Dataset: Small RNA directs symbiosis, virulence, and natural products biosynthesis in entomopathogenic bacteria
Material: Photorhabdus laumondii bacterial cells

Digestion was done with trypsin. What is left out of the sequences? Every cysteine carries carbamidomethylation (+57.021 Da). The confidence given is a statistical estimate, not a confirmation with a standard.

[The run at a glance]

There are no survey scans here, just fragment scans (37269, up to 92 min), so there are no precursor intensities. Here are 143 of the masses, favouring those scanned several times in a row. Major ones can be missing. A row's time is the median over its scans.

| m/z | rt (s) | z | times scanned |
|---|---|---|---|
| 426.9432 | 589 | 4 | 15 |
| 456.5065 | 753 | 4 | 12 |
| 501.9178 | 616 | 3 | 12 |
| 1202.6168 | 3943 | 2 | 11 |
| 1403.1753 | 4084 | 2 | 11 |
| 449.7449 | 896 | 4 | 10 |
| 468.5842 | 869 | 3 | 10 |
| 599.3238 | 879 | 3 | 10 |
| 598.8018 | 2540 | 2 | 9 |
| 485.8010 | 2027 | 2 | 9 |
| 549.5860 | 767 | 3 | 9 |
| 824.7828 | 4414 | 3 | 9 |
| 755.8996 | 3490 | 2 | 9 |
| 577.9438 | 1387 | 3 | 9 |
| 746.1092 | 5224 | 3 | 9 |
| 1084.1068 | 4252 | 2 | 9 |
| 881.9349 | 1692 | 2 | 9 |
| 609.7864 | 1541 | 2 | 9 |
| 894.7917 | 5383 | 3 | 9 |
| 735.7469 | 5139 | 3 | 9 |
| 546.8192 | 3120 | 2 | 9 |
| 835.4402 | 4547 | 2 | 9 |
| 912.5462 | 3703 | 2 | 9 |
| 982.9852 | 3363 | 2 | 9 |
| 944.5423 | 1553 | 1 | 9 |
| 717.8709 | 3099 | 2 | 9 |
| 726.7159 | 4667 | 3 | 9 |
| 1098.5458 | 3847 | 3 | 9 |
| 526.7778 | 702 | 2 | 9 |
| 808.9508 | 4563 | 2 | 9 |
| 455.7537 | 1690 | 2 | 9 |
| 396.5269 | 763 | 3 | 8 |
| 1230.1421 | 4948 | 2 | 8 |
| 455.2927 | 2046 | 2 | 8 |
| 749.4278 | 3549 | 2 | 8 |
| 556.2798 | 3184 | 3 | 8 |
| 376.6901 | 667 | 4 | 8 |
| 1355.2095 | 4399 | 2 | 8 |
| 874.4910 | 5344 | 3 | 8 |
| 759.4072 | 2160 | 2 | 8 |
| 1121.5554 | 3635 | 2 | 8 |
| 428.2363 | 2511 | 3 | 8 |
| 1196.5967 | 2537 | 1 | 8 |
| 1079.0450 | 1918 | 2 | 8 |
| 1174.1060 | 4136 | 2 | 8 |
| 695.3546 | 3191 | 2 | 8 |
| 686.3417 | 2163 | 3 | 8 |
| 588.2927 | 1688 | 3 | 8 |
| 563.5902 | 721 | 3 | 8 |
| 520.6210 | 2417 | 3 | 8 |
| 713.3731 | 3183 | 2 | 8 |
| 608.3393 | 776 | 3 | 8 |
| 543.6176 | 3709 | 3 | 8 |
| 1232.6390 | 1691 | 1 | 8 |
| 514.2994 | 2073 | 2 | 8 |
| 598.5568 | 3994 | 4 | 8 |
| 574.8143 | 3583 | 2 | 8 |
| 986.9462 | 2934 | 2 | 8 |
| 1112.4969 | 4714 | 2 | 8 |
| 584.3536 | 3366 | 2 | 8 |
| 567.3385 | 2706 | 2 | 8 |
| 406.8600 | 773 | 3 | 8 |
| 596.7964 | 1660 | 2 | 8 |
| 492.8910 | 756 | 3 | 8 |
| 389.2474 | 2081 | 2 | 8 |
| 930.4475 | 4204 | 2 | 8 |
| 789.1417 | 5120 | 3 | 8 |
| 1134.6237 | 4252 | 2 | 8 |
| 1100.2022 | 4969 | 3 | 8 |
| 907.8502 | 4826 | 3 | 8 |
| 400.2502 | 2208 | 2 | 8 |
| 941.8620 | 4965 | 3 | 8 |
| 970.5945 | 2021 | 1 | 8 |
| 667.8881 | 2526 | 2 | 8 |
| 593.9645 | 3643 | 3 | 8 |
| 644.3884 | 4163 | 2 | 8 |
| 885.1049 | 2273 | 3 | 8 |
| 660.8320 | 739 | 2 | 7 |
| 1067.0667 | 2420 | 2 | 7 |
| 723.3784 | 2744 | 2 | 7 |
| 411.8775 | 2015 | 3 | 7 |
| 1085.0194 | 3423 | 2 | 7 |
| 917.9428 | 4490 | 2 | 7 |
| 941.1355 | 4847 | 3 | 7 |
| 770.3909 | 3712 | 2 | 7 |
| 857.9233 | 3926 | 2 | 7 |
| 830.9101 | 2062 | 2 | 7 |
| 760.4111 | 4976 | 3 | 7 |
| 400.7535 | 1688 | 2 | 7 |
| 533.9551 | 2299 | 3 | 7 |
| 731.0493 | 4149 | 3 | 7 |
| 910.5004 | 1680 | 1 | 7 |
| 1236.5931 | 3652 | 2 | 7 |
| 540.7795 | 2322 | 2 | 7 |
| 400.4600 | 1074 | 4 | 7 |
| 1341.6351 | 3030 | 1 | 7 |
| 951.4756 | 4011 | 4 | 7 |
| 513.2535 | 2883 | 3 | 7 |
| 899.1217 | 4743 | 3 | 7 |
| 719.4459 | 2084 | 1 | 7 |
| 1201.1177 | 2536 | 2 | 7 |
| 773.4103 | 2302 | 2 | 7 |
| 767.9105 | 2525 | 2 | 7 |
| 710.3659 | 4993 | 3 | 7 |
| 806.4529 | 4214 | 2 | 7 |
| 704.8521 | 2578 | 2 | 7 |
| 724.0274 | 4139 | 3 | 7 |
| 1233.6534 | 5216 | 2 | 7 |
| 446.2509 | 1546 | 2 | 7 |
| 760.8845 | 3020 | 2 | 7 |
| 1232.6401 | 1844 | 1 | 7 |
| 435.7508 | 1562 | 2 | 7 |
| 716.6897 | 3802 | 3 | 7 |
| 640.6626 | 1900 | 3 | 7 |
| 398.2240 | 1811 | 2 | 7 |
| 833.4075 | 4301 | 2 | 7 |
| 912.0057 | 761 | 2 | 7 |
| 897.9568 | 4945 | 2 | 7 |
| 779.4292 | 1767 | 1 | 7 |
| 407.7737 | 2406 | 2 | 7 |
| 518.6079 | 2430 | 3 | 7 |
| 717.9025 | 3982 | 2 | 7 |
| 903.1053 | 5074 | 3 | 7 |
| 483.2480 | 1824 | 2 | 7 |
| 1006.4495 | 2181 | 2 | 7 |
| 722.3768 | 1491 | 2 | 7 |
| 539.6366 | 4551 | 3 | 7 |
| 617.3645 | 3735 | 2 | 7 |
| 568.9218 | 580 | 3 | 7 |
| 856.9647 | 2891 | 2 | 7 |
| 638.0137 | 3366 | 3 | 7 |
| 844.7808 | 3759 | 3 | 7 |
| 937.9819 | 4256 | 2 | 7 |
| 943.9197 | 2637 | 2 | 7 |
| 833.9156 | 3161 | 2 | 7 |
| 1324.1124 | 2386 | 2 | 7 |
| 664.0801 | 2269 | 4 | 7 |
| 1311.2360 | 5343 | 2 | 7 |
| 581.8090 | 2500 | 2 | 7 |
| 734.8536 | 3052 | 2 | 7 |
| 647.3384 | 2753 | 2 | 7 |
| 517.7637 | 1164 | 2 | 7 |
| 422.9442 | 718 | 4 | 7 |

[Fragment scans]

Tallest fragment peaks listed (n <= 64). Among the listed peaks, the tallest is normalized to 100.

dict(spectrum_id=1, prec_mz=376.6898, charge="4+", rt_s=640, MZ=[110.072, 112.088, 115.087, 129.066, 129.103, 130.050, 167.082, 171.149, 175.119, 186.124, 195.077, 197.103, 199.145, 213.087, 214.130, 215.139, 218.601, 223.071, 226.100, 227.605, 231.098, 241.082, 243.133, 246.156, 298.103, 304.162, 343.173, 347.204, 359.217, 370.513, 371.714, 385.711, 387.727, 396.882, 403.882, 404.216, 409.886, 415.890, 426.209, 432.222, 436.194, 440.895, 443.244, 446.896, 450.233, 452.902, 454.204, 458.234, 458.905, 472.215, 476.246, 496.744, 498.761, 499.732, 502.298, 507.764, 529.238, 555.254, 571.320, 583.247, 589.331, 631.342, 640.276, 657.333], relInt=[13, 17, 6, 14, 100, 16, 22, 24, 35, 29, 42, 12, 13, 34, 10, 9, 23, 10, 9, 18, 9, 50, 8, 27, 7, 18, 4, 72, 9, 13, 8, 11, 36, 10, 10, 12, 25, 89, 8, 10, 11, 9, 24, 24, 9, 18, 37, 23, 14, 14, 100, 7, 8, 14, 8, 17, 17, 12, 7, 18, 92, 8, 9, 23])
Top candidate: EEGREEGKLETAR 99%
From: a variant or close relative of Rpn family recombination-promoting nuclease/putative transposase (GPY51_05565, A0A6L9JGC1)
Fragment matches: imm. R-NH3 at 112.088 | y1 at 175.119 | int(GK) at 186.124 | int(GR) at 214.130 | int(LE-CO) at 215.139 | b4-H2O++ at 227.605 | a2 at 231.098 | b2-H2O at 241.082 | int(LE) at 243.133 | y2 at 246.156 | b3-H2O at 298.103 | int(EGR) at 343.173 | y3 at 347.204 | y6++ at 359.217 | y7++ at 387.727 | y10+++ at 396.882 | y11+++ at 415.890 | y8-H2O++ at 443.244 | b4-H2O at 454.204 | y4-H2O at 458.234 | y12+++ at 458.905 | b4 at 472.215 | y4 at 476.246 | y9-H2O++ at 507.764 | y5-H2O at 571.320 | b5-H2O at 583.247 | y5 at 589.331

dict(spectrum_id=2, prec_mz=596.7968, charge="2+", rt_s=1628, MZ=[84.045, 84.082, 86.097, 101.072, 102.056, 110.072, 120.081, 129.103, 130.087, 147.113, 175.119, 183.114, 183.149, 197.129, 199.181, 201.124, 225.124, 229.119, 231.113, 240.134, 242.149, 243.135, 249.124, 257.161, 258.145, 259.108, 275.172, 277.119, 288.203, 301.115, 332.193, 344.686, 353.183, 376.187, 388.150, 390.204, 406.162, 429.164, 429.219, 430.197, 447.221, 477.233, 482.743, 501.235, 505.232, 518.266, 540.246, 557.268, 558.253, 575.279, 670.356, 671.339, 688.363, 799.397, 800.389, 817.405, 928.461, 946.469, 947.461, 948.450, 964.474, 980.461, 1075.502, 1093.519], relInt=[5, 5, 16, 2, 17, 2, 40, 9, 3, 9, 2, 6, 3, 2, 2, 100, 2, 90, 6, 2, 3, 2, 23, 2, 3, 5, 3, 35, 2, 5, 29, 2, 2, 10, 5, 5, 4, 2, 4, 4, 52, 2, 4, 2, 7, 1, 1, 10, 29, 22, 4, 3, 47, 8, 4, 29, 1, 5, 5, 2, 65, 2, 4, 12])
Top candidate: VEFEIQDGQK 99%
From: Cold shock protein (cspC, Q7N3D4)
Fragment matches: imm. E-H2O at 84.045 | imm. K-NH3 at 84.082 | imm. L/I at 86.097 | imm. Q at 101.072 | imm. E at 102.056 | imm. F at 120.081 | y1-H2O at 129.103 | y1-NH3 at 130.087 | y1 at 147.113 | a2 at 201.124 | int(EI-H2O) at 225.124 | b2 at 229.119 | int(IQ) at 242.149 | int(EI) at 243.135 | int(EF-CO) at 249.124 | y2-H2O at 257.161 | y2-NH3 at 258.145 | int(EF-H2O) at 259.108 | y2 at 275.172 | int(EF) at 277.119 | int(QDG) at 301.115 | y3 at 332.193 | y6++ at 344.686 | b3 at 376.187 | int(EFE-H2O) at 388.150 | int(FEI) at 390.204 | int(EFE) at 406.162 | y4-NH3 at 430.197 | y4 at 447.221 | a4 at 477.233 | y8++ at 482.743 | b4 at 505.232 | int(FEIQ) at 518.266 | y5-H2O at 557.268 | y5-NH3 at 558.253 | y5 at 575.279 | y6-H2O at 670.356 | y6-NH3 at 671.339 | y6 at 688.363 | y7-H2O at 799.397 | y7-H2O iso1 at 800.389 | y7 at 817.405 | y8-H2O at 946.469 | y8-H2O iso1 at 947.461 | y8-H2O iso2 at 948.450 | y8 at 964.474 | y9-H2O at 1075.502 | y9 at 1093.519

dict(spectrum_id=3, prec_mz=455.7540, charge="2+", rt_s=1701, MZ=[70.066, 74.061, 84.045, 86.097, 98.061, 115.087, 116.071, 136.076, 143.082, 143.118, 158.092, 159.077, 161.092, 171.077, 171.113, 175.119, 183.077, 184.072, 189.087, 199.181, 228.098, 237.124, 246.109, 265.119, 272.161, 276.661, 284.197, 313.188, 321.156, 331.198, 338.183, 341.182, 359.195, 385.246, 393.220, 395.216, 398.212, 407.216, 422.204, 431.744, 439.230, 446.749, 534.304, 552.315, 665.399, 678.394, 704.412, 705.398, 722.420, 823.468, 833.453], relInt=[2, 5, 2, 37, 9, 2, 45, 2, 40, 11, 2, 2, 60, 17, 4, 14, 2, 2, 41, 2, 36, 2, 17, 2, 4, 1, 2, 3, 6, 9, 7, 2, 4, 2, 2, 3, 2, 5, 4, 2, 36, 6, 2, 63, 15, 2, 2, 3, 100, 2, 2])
Top candidate: STGLLTYR 99%
From: Porin OmpC (ompC, A0A6L9JEQ6)
Fragment matches: imm. T at 74.061 | imm. L/I at 86.097 | imm. Y at 136.076 | int(GL-CO) at 143.118 | y1-NH3 at 158.092 | int(TG) at 159.077 | a2 at 161.092 | b2-H2O at 171.077 | int(GL) at 171.113 | y1 at 175.119 | b2 at 189.087 | b3-H2O at 228.098 | int(TY-CO) at 237.124 | b3 at 246.109 | int(TY) at 265.119 | int(TGL) at 272.161 | y4++ at 276.661 | int(GLL) at 284.197 | y2-NH3 at 321.156 | a4 at 331.198 | y2 at 338.183 | b4-H2O at 341.182 | b4 at 359.195 | int(TGLL) at 385.246 | y3-NH3 at 422.204 | y3 at 439.230 | parent-H2O++ at 446.749 | y4-H2O at 534.304 | y4 at 552.315 | y5 at 665.399 | y6-H2O at 704.412 | y6-NH3 at 705.398 | y6 at 722.420 | y7 at 823.468

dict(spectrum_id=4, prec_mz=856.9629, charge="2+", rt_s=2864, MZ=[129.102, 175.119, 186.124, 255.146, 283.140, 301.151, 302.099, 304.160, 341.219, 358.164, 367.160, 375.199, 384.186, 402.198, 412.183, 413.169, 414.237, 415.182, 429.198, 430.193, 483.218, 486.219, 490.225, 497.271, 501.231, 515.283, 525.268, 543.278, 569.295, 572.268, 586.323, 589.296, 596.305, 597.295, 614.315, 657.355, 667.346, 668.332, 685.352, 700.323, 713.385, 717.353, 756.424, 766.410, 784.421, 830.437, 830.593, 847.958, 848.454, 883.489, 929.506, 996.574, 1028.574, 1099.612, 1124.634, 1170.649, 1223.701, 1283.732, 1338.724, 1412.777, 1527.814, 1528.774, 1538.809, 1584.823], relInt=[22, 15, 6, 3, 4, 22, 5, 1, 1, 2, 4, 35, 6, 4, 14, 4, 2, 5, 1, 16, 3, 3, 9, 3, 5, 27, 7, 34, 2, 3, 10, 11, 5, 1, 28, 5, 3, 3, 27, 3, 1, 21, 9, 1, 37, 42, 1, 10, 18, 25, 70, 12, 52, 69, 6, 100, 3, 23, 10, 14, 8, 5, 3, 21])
Top candidate: KGDEIAAVVLQVDAER 99%
From: 30S ribosomal protein S1 (rpsA, A0A6L9JGS6)
Fragment matches: y1 at 175.119 | b2 at 186.124 | b3-H2O at 283.140 | b3 at 301.151 | int(GDE) at 302.099 | y2 at 304.160 | int(VLQ) at 341.219 | int(DEI) at 358.164 | y3 at 375.199 | a4 at 402.198 | b4-H2O at 412.183 | b4-NH3 at 413.169 | int(GDEI) at 415.182 | int(DEIA) at 429.198 | b4 at 430.193 | y4 at 490.225 | a5 at 515.283 | b5-H2O at 525.268 | b5 at 543.278 | y5-NH3 at 572.268 | a6 at 586.323 | y5 at 589.296 | b6-H2O at 596.305 | b6 at 614.315 | a7 at 657.355 | b7-H2O at 667.346 | b7-NH3 at 668.332 | b7 at 685.352 | y6-NH3 at 700.323 | y6 at 717.353 | a8 at 756.424 | b8-H2O at 766.410 | b8 at 784.421 | y7 at 830.437 | parent-H2O++ at 847.958 | parent-NH3++ at 848.454 | b9 at 883.489 | y8 at 929.506 | b10 at 996.574 | y9 at 1028.574 | y10 at 1099.612 | b11 at 1124.634 | y11 at 1170.649 | b12 at 1223.701 | y12 at 1283.732 | b13 at 1338.724 | y13 at 1412.777 | y14 at 1527.814 | b15 at 1538.809 | y15 at 1584.823

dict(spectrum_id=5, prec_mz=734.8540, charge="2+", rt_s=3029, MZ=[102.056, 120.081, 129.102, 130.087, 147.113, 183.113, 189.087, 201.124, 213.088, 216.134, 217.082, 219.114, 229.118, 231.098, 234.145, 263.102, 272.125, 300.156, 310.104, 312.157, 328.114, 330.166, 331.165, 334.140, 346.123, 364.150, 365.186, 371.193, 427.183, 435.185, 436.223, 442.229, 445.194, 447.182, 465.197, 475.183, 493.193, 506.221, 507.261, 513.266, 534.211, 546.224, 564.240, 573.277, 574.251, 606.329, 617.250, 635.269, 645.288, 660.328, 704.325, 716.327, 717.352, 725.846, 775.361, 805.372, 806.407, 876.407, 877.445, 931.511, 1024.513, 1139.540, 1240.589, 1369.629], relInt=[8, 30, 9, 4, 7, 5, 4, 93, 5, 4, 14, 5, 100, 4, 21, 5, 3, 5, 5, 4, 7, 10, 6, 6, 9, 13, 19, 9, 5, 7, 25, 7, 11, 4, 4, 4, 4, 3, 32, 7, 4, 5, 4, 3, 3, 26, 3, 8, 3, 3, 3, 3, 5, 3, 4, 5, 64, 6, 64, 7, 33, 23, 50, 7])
Top candidate: VETDFAAEVAAMSK 99%
From: Elongation factor Ts (tsf, Q7N8P6)
Fragment matches: imm. E at 102.056 | imm. F at 120.081 | y1-H2O at 129.102 | y1-NH3 at 130.087 | y1 at 147.113 | int(TD-CO) at 189.087 | a2 at 201.124 | int(ET-H2O) at 213.088 | y2-H2O at 216.134 | int(TD) at 217.082 | int(FA) at 219.114 | b2 at 229.118 | int(ET) at 231.098 | y2 at 234.145 | int(DF) at 263.102 | int(AAE) at 272.125 | int(AEV) at 300.156 | b3-H2O at 312.157 | int(ETD-H2O) at 328.114 | b3 at 330.166 | int(DFA) at 334.140 | int(ETD) at 346.123 | int(TDF) at 364.150 | y3 at 365.186 | int(AAEV) at 371.193 | b4-H2O at 427.183 | int(TDFA) at 435.185 | y4 at 436.223 | b4 at 445.194 | int(ETDF) at 493.193 | y5 at 507.261 | b5-H2O at 574.251 | y6 at 606.329 | b6-H2O at 645.288 | b7-H2O at 716.327 | parent-H2O++ at 725.846 | y8 at 806.407 | y9 at 877.445 | y10 at 1024.513 | y11 at 1139.540 | y12 at 1240.589 | y13 at 1369.629

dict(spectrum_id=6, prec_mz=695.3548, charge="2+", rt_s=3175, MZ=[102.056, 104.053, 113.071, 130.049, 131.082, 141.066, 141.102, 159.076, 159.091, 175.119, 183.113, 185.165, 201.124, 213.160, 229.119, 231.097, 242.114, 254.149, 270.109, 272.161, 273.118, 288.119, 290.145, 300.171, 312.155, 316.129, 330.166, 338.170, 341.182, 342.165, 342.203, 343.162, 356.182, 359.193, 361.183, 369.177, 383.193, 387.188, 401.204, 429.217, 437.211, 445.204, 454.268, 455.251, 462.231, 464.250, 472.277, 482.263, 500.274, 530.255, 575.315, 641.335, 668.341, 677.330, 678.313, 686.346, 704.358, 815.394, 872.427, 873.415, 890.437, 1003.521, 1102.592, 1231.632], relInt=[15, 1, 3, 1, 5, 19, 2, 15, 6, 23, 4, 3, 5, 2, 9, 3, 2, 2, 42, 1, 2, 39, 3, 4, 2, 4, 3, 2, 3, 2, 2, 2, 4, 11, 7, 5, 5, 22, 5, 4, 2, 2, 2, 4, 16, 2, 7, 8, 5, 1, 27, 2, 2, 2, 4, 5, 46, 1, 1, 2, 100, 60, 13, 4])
Top candidate: GTEVLWEITADR 99%
From: DUF861 domain-containing protein (GPY51_15605, A0A6L9JRA9)
Fragment matches: imm. E at 102.056 | a2 at 131.082 | b2-H2O at 141.066 | b2 at 159.076 | imm. W at 159.091 | y1 at 175.119 | int(VL-CO) at 185.165 | int(EV-CO) at 201.124 | int(VL) at 213.160 | int(EV) at 229.119 | int(TE) at 231.097 | b3-H2O at 270.109 | y2-NH3 at 273.118 | b3 at 288.119 | y2 at 290.145 | int(LW) at 300.171 | int(TEV-H2O) at 312.155 | int(WE) at 316.129 | int(TEV) at 330.166 | int(EVL) at 342.203 | a4 at 359.193 | y3 at 361.183 | b4-H2O at 369.177 | b4 at 387.188 | int(ITAD) at 401.204 | int(LWE) at 429.217 | y7-NH3++ at 437.211 | y4-NH3 at 445.204 | y4 at 462.231 | a5 at 472.277 | b5-H2O at 482.263 | b5 at 500.274 | int(WEIT) at 530.255 | y5 at 575.315 | b6-H2O at 668.341 | b6 at 686.346 | y6 at 704.358 | b7 at 815.394 | y7-H2O at 872.427 | y7-NH3 at 873.415 | y7 at 890.437 | y8 at 1003.521 | y9 at 1102.592 | y10 at 1231.632

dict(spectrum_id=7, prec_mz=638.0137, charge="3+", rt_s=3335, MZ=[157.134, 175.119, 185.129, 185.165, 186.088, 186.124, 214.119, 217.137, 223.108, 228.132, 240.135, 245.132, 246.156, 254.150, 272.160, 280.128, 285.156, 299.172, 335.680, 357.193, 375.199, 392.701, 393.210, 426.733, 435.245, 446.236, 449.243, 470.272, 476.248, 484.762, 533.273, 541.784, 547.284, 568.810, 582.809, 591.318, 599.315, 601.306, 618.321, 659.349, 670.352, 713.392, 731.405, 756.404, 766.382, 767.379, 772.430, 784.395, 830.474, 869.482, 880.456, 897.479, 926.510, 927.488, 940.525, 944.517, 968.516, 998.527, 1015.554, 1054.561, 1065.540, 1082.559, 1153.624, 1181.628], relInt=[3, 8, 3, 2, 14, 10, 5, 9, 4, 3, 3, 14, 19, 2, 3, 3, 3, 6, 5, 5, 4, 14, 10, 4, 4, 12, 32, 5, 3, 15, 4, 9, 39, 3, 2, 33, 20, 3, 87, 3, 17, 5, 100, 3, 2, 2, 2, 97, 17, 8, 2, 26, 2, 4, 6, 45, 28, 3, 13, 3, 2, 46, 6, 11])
Top candidate: RAELEANLANVLATAEAR 99%
From: Large ribosomal subunit protein bL9 (rplI, Q7MYU9)
Fragment matches: int(LA-CO) at 157.134 | y1 at 175.119 | int(LA) at 185.129 | int(AN) at 186.088 | int(NV-CO) at 186.124 | int(NV) at 214.119 | int(NL) at 228.132 | y2 at 246.156 | int(ANV) at 285.156 | int(ANL) at 299.172 | b6++ at 335.680 | y3-H2O at 357.193 | y3 at 375.199 | b7++ at 392.701 | y4 at 446.236 | b8++ at 449.243 | b4 at 470.272 | b9-NH3++ at 476.248 | b9++ at 484.762 | b10-NH3++ at 533.273 | b10++ at 541.784 | y5 at 547.284 | b11-NH3++ at 582.809 | b11++ at 591.318 | b5 at 599.315 | y6 at 618.321 | b6 at 670.352 | y7-H2O at 713.392 | y7 at 731.405 | a7 at 756.404 | b7-H2O at 766.382 | b7 at 784.395 | y8 at 830.474 | a8 at 869.482 | b8-NH3 at 880.456 | b8 at 897.479 | y9-H2O at 926.510 | y9-NH3 at 927.488 | a9 at 940.525 | y9 at 944.517 | b9 at 968.516 | y10-NH3 at 998.527 | y10 at 1015.554 | a10 at 1054.561 | b10-NH3 at 1065.540 | b10 at 1082.559 | a11 at 1153.624 | b11 at 1181.628

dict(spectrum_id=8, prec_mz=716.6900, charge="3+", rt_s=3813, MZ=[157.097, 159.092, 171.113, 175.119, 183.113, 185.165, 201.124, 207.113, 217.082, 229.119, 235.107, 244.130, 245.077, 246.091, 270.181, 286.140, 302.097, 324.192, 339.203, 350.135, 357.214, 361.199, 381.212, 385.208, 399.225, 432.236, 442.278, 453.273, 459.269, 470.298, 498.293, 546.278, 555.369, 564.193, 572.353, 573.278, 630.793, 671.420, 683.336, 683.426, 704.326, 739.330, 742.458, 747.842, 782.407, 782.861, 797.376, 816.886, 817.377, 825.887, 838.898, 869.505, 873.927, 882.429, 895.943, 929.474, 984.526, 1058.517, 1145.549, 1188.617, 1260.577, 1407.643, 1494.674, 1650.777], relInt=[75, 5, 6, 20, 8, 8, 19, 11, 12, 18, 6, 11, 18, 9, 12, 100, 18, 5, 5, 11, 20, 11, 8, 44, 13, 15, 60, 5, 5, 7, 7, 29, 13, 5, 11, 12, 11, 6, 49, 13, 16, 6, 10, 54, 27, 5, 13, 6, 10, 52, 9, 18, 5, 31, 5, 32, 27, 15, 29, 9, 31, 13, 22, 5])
Top candidate: GVEVIGVSFDSEFVHNAWR 99%
From: Thioredoxin peroxidase (GPY51_09470, A0A6L9JIT7)
Fragment matches: b2 at 157.097 | imm. W at 159.092 | int(IG) at 171.113 | y1 at 175.119 | int(VE-CO) at 201.124 | int(SF-CO) at 207.113 | int(SE) at 217.082 | int(VE) at 229.119 | int(SF) at 235.107 | int(GVS) at 244.130 | int(VIG) at 270.181 | b3 at 286.140 | int(SFD) at 350.135 | a4 at 357.214 | y2 at 361.199 | b4 at 385.208 | int(EVIG) at 399.225 | y3 at 432.236 | a5 at 470.298 | b5 at 498.293 | y4 at 546.278 | y9++ at 573.278 | y10++ at 630.793 | y5 at 683.336 | y11++ at 704.326 | y12-NH3++ at 739.330 | y12++ at 747.842 | y6 at 782.407 | y13++ at 797.376 | y14-H2O++ at 816.886 | y14-NH3++ at 817.377 | y14++ at 825.887 | y15++ at 882.429 | y7 at 929.474 | y8 at 1058.517 | y9 at 1145.549 | y10 at 1260.577 | y11 at 1407.643 | y12 at 1494.674 | y14 at 1650.777

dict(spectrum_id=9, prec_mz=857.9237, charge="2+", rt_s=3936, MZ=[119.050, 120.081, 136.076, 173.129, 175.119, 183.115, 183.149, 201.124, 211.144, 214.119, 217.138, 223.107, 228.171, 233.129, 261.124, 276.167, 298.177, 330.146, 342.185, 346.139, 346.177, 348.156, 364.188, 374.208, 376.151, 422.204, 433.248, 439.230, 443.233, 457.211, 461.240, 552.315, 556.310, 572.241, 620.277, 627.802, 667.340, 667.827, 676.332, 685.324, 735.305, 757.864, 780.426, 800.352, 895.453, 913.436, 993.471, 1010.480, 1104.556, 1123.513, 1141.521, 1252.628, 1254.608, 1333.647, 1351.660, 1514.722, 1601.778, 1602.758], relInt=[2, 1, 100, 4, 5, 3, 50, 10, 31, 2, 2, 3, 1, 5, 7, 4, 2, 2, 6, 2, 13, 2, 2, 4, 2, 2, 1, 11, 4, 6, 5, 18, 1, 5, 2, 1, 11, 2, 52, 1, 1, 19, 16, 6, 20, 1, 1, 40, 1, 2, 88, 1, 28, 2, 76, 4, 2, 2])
Top candidate: LSYPIMDDLDIYTR 99%
From: Outer membrane protein A (ompA, A0A6L9JDQ2)
Fragment matches: imm. Y at 136.076 | a2 at 173.129 | y1 at 175.119 | b2-H2O at 183.115 | int(PI-CO) at 183.149 | b2 at 201.124 | int(PI) at 211.144 | int(YP-CO) at 233.129 | int(YP) at 261.124 | y2 at 276.167 | int(SYP-H2O) at 330.146 | int(PIM) at 342.185 | b3-H2O at 346.177 | int(SYP) at 348.156 | b3 at 364.188 | int(YPI) at 374.208 | y3-NH3 at 422.204 | a4 at 433.248 | y3 at 439.230 | b4-H2O at 443.233 | int(PIMD) at 457.211 | b4 at 461.240 | y4 at 552.315 | b5-H2O at 556.310 | int(PIMDD) at 572.241 | y10++ at 627.802 | y5 at 667.340 | y11++ at 676.332 | int(PIMDDL) at 685.324 | y12++ at 757.864 | y6 at 780.426 | y7 at 895.453 | y8 at 1010.480 | y9-H2O at 1123.513 | y9 at 1141.521 | y10 at 1254.608 | y11-H2O at 1333.647 | y11 at 1351.660 | y12 at 1514.722

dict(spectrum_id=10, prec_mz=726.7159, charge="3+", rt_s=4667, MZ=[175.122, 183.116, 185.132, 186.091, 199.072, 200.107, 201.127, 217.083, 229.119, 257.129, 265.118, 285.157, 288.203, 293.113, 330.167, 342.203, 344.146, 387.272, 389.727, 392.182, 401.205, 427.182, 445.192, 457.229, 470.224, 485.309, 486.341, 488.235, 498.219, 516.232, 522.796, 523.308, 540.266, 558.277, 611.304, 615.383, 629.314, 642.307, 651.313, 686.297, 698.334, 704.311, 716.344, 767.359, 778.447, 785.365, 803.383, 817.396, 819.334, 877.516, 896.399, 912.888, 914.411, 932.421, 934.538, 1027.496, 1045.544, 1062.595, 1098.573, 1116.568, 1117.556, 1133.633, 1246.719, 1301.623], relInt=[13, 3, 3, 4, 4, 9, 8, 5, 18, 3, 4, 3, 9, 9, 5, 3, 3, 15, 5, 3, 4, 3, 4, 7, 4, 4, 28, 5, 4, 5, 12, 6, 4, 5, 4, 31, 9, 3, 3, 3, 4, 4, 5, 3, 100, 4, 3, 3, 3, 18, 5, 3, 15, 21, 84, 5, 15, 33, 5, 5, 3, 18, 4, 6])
Top candidate: LDLDTASSELAQGVYEVVLR 99%
From: Protein-export protein SecB (secB, Q7MY53)
Fragment matches: int(LA) at 185.132 | int(QG) at 186.091 | int(DT-H2O) at 199.072 | int(AQ) at 200.107 | int(DT) at 217.083 | b2 at 229.119 | int(AQG) at 257.129 | int(YE-CO) at 265.118 | int(QGV) at 285.157 | y2 at 288.203 | int(YE) at 293.113 | int(LDT) at 330.167 | b3 at 342.203 | int(DLD) at 344.146 | y3 at 387.272 | y6++ at 389.727 | int(VYE) at 392.182 | int(LDTA) at 401.205 | int(DLDT) at 445.192 | b4 at 457.229 | y4 at 486.341 | y9-H2O++ at 522.796 | b5-H2O at 540.266 | b5 at 558.277 | b6-H2O at 611.304 | y5 at 615.383 | b6 at 629.314 | b7-H2O at 698.334 | b7 at 716.344 | y6 at 778.447 | b8-H2O at 785.365 | b8 at 803.383 | y7 at 877.516 | b9-H2O at 914.411 | b9 at 932.421 | y8 at 934.538 | b10-H2O at 1027.496 | y9 at 1062.595 | y10 at 1133.633 | y11 at 1246.719 | b13 at 1301.623

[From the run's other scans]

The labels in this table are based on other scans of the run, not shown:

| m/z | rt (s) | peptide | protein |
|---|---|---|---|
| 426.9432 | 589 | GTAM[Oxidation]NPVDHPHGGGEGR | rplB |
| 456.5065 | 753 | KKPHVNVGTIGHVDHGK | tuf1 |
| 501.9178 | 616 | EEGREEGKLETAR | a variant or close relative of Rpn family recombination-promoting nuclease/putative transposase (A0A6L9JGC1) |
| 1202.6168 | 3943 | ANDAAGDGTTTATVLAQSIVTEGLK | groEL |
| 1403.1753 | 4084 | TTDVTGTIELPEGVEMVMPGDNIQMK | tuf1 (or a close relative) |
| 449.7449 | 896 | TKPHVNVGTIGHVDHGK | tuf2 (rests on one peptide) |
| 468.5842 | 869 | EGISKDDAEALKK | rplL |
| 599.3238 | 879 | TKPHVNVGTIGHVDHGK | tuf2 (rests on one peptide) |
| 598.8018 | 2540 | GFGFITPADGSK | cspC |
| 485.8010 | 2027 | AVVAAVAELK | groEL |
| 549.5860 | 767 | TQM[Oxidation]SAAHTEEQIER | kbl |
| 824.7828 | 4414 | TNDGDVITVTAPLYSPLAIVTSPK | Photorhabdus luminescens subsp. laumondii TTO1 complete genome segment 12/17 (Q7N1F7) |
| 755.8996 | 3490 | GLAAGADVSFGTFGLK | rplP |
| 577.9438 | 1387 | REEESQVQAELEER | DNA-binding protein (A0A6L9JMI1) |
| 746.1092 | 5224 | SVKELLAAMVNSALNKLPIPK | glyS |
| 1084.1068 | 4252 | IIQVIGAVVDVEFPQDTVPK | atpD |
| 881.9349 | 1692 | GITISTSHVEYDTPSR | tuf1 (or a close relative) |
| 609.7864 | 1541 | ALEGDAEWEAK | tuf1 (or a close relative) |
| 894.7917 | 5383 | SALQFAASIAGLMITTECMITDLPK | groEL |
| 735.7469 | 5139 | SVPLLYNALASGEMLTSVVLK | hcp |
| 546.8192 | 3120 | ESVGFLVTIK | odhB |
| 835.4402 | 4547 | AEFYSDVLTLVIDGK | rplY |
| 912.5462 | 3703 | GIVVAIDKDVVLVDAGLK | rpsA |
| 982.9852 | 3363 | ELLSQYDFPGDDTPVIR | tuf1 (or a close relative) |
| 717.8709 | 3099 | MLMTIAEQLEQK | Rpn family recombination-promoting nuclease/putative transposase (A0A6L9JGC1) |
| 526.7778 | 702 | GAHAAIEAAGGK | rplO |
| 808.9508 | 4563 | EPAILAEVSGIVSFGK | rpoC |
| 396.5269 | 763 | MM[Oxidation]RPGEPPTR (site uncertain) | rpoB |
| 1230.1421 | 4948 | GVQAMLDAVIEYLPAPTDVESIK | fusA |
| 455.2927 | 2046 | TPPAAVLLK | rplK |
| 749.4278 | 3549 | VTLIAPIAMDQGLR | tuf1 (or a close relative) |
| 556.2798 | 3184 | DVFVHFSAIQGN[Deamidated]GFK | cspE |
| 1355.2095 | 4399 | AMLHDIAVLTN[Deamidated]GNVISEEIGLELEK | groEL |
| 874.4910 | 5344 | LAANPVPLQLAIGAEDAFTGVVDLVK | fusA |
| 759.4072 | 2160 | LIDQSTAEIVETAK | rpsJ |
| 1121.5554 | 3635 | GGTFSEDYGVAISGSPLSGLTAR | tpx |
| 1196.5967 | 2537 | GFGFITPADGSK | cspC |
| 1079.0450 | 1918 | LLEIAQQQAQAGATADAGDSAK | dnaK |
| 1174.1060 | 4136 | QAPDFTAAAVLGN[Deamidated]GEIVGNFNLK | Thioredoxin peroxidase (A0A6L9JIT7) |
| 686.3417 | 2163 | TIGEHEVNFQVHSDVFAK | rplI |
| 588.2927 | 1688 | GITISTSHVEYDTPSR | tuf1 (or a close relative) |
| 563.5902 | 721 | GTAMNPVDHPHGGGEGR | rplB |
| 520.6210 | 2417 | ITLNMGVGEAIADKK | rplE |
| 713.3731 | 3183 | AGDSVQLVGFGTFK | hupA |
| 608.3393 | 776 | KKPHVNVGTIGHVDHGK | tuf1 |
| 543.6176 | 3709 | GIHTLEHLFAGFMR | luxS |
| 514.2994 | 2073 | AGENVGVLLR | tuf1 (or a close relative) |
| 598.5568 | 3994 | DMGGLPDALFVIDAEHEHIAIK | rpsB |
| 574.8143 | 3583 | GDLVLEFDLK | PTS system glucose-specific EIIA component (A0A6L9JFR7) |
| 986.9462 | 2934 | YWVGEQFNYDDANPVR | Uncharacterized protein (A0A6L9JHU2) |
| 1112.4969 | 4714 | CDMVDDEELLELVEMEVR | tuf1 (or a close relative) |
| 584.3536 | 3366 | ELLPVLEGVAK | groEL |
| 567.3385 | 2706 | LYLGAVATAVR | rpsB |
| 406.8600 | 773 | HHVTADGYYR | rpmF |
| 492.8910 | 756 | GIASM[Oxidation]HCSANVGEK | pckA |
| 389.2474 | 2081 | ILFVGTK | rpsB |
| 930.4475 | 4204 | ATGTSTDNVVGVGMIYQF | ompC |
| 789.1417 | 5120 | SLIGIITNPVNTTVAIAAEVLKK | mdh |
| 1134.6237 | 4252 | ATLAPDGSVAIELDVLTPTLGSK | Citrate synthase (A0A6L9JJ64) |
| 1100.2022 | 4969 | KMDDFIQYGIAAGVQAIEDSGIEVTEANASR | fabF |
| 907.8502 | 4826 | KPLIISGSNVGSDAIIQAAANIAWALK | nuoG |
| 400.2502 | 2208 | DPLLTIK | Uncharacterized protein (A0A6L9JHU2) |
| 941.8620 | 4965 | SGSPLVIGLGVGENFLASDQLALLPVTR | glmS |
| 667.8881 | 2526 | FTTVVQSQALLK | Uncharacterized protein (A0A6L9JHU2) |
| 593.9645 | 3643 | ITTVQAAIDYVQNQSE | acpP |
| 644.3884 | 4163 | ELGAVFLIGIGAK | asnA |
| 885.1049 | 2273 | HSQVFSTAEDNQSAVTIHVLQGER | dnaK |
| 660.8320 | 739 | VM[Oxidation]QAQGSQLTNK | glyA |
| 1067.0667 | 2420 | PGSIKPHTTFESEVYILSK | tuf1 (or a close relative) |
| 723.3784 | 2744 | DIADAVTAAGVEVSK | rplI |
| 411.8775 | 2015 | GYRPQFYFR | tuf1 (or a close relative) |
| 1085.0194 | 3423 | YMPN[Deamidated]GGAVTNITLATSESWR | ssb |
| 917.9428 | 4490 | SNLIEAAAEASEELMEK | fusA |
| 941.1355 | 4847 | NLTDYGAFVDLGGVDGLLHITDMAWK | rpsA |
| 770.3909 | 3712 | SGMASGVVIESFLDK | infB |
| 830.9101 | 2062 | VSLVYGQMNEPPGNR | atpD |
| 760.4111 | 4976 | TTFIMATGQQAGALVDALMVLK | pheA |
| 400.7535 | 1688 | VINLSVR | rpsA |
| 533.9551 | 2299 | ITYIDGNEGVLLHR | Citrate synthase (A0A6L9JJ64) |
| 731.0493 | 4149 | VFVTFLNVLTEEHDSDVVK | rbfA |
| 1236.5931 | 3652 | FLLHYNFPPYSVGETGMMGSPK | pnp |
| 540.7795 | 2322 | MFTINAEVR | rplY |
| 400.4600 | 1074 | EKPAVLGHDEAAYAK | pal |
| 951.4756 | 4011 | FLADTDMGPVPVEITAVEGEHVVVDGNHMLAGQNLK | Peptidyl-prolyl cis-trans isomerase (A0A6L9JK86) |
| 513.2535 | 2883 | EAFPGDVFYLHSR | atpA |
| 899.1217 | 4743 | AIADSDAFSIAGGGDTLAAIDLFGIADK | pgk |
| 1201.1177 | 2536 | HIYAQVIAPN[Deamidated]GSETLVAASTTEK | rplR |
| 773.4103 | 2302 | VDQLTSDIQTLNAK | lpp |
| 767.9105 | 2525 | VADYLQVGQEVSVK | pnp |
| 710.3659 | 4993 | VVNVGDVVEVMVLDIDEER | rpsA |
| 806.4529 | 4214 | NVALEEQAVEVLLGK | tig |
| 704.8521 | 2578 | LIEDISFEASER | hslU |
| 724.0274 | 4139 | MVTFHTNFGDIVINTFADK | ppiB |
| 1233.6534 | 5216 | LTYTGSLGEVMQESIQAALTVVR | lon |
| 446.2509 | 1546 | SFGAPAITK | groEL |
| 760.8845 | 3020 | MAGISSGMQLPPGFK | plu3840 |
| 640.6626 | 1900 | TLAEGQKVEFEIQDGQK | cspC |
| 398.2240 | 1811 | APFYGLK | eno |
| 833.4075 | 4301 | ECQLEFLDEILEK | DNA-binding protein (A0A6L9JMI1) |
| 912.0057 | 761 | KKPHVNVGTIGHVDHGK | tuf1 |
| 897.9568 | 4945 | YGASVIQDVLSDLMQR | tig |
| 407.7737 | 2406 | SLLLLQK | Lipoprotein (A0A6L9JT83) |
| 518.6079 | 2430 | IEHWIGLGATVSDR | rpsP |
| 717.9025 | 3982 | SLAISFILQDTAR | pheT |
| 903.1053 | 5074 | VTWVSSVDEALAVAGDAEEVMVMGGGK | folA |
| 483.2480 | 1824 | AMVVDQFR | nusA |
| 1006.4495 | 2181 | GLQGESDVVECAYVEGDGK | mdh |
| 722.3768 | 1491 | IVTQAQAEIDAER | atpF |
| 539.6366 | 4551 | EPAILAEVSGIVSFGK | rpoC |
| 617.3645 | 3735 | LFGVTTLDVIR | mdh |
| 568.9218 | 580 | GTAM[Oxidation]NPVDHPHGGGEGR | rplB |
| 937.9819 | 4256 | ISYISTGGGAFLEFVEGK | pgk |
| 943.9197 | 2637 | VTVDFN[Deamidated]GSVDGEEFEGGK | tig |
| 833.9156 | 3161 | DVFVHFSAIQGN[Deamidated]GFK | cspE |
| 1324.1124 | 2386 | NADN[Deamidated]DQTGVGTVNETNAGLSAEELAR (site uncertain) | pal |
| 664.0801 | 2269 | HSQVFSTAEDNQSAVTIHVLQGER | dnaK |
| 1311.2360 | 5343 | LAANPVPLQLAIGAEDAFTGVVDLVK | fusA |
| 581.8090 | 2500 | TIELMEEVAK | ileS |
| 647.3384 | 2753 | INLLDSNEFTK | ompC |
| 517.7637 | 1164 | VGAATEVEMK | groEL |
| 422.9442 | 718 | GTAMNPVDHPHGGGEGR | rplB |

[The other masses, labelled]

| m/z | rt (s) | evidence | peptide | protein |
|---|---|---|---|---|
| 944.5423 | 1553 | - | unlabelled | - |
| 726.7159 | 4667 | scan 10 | LDLDTASSELAQGVYEVVLR | secB |
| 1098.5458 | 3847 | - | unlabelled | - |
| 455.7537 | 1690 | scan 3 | STGLLTYR | ompC |
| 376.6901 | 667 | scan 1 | EEGREEGKLETAR | a variant or close relative of Rpn family recombination-promoting nuclease/putative transposase (A0A6L9JGC1) |
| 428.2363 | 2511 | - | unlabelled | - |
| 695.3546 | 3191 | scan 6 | GTEVLWEITADR | DUF861 domain-containing protein (A0A6L9JRA9) |
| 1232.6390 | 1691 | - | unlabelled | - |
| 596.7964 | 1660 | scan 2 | VEFEIQDGQK | cspC |
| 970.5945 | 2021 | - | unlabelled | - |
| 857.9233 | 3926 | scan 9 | LSYPIMDDLDIYTR | ompA |
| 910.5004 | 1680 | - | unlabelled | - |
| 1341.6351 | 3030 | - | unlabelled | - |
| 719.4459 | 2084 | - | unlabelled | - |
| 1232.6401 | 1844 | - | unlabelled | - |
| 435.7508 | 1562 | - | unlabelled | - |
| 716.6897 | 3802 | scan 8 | GVEVIGVSFDSEFVHNAWR | Thioredoxin peroxidase (A0A6L9JIT7) |
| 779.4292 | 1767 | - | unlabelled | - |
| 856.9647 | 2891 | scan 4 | KGDEIAAVVLQVDAER | rpsA |
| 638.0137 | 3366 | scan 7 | RAELEANLANVLATAEAR | rplI |
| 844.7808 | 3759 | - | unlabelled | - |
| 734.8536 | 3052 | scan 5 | VETDFAAEVAAMSK | tsf |

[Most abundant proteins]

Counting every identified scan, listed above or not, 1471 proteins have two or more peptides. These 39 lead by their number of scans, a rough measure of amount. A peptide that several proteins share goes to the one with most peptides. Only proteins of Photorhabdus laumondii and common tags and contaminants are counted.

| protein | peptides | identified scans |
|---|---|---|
| Elongation factor Tu 1 (tuf1, Q7N9B1) | 45 | 846 |
| Chaperonin GroEL (groEL, Q7MAZ7) | 63 | 751 |
| Chaperone protein DnaK (dnaK, Q7N8Y4) | 53 | 362 |
| Elongation factor G (fusA, Q7N9B2) | 45 | 318 |
| ATP synthase subunit beta (atpD, Q7NA94) | 31 | 297 |
| 30S ribosomal protein S1 (rpsA, A0A6L9JGS6) | 41 | 248 |
| Elongation factor Ts (tsf, Q7N8P6) | 22 | 246 |
| DNA-directed RNA polymerase subunit beta' (rpoC, Q7N9A3) | 83 | 241 |
| Malate dehydrogenase (mdh, Q7MYW9) | 36 | 234 |
| DNA-directed RNA polymerase subunit beta (rpoB, Q7N9A4) | 73 | 232 |
| Transcriptional regulator LrhA (lrhA, A0A6L9JNX2) | 27 | 230 |
| Trigger factor (tig, Q7N0L2) | 39 | 228 |
| Translation initiation factor IF-2 (infB, Q7MYY7) | 57 | 219 |
| Enolase (eno, Q7N835) | 23 | 189 |
| Porin OmpC (ompC, A0A6L9JEQ6) | 15 | 185 |
| Aconitate hydratase B (acnB, A0A6L9JHQ3) | 55 | 182 |
| Glyceraldehyde-3-phosphate dehydrogenase (gapA, A0A6L9JG18) | 23 | 176 |
| Uncharacterized protein (GPY51_05945, A0A6L9JHU2) | 14 | 172 |
| Chaperone protein HtpG (htpG, Q7N0P4) | 45 | 164 |
| DNA-directed RNA polymerase subunit alpha (rpoA, Q7MYH5) | 21 | 161 |
| Large ribosomal subunit protein uL1 (rplA, Q7N9A7) | 17 | 148 |
| Polyribonucleotide nucleotidyltransferase (pnp, Q7MYZ0) | 32 | 147 |
| ATP synthase subunit alpha (atpA, Q7NA92) | 28 | 142 |
| Transcription termination/antitermination protein NusA (nusA, A0A6L9JKR9) | 34 | 141 |
| 2-amino-3-ketobutyrate coenzyme A ligase (kbl, A0A6L9JRC1) | 19 | 139 |
| Small ribosomal subunit protein uS4 (rpsD, Q7MYH4) | 14 | 137 |
| Lon protease (lon, A0A6L9JIZ3) | 42 | 133 |
| Cold shock protein (cspC, Q7N3D4) | 7 | 132 |
| Large ribosomal subunit protein uL2 (rplB, Q7MYF4) | 18 | 130 |
| Citrate synthase (GPY51_02795, A0A6L9JJ64) | 28 | 125 |
| Isocitrate dehydrogenase [NADP] (GPY51_01380, A0A6L9JME1) | 30 | 123 |
| Outer membrane protein A (ompA, A0A6L9JDQ2) | 24 | 121 |
| Transketolase (tkt, A0A6L9JJE9) | 31 | 112 |
| Peptidoglycan-associated lipoprotein (pal, A0A6L9JI69) | 14 | 112 |
| DNA-binding protein (GPY51_17440, A0A6L9JMI1) | 14 | 112 |
| Small ribosomal subunit protein uS2 (rpsB, Q7N8P7) | 16 | 111 |
| Bifunctional aspartokinase/homoserine dehydrogenase (thrA, A0A6L9JP66) | 45 | 110 |
| 5-carboxymethyl-2-hydroxymuconate semialdehyde dehydrogenase (hpaE, A0A6L9JJ76) | 30 | 110 |
| Phosphoglycerate kinase (pgk, Q7N7Z5) | 28 | 110 |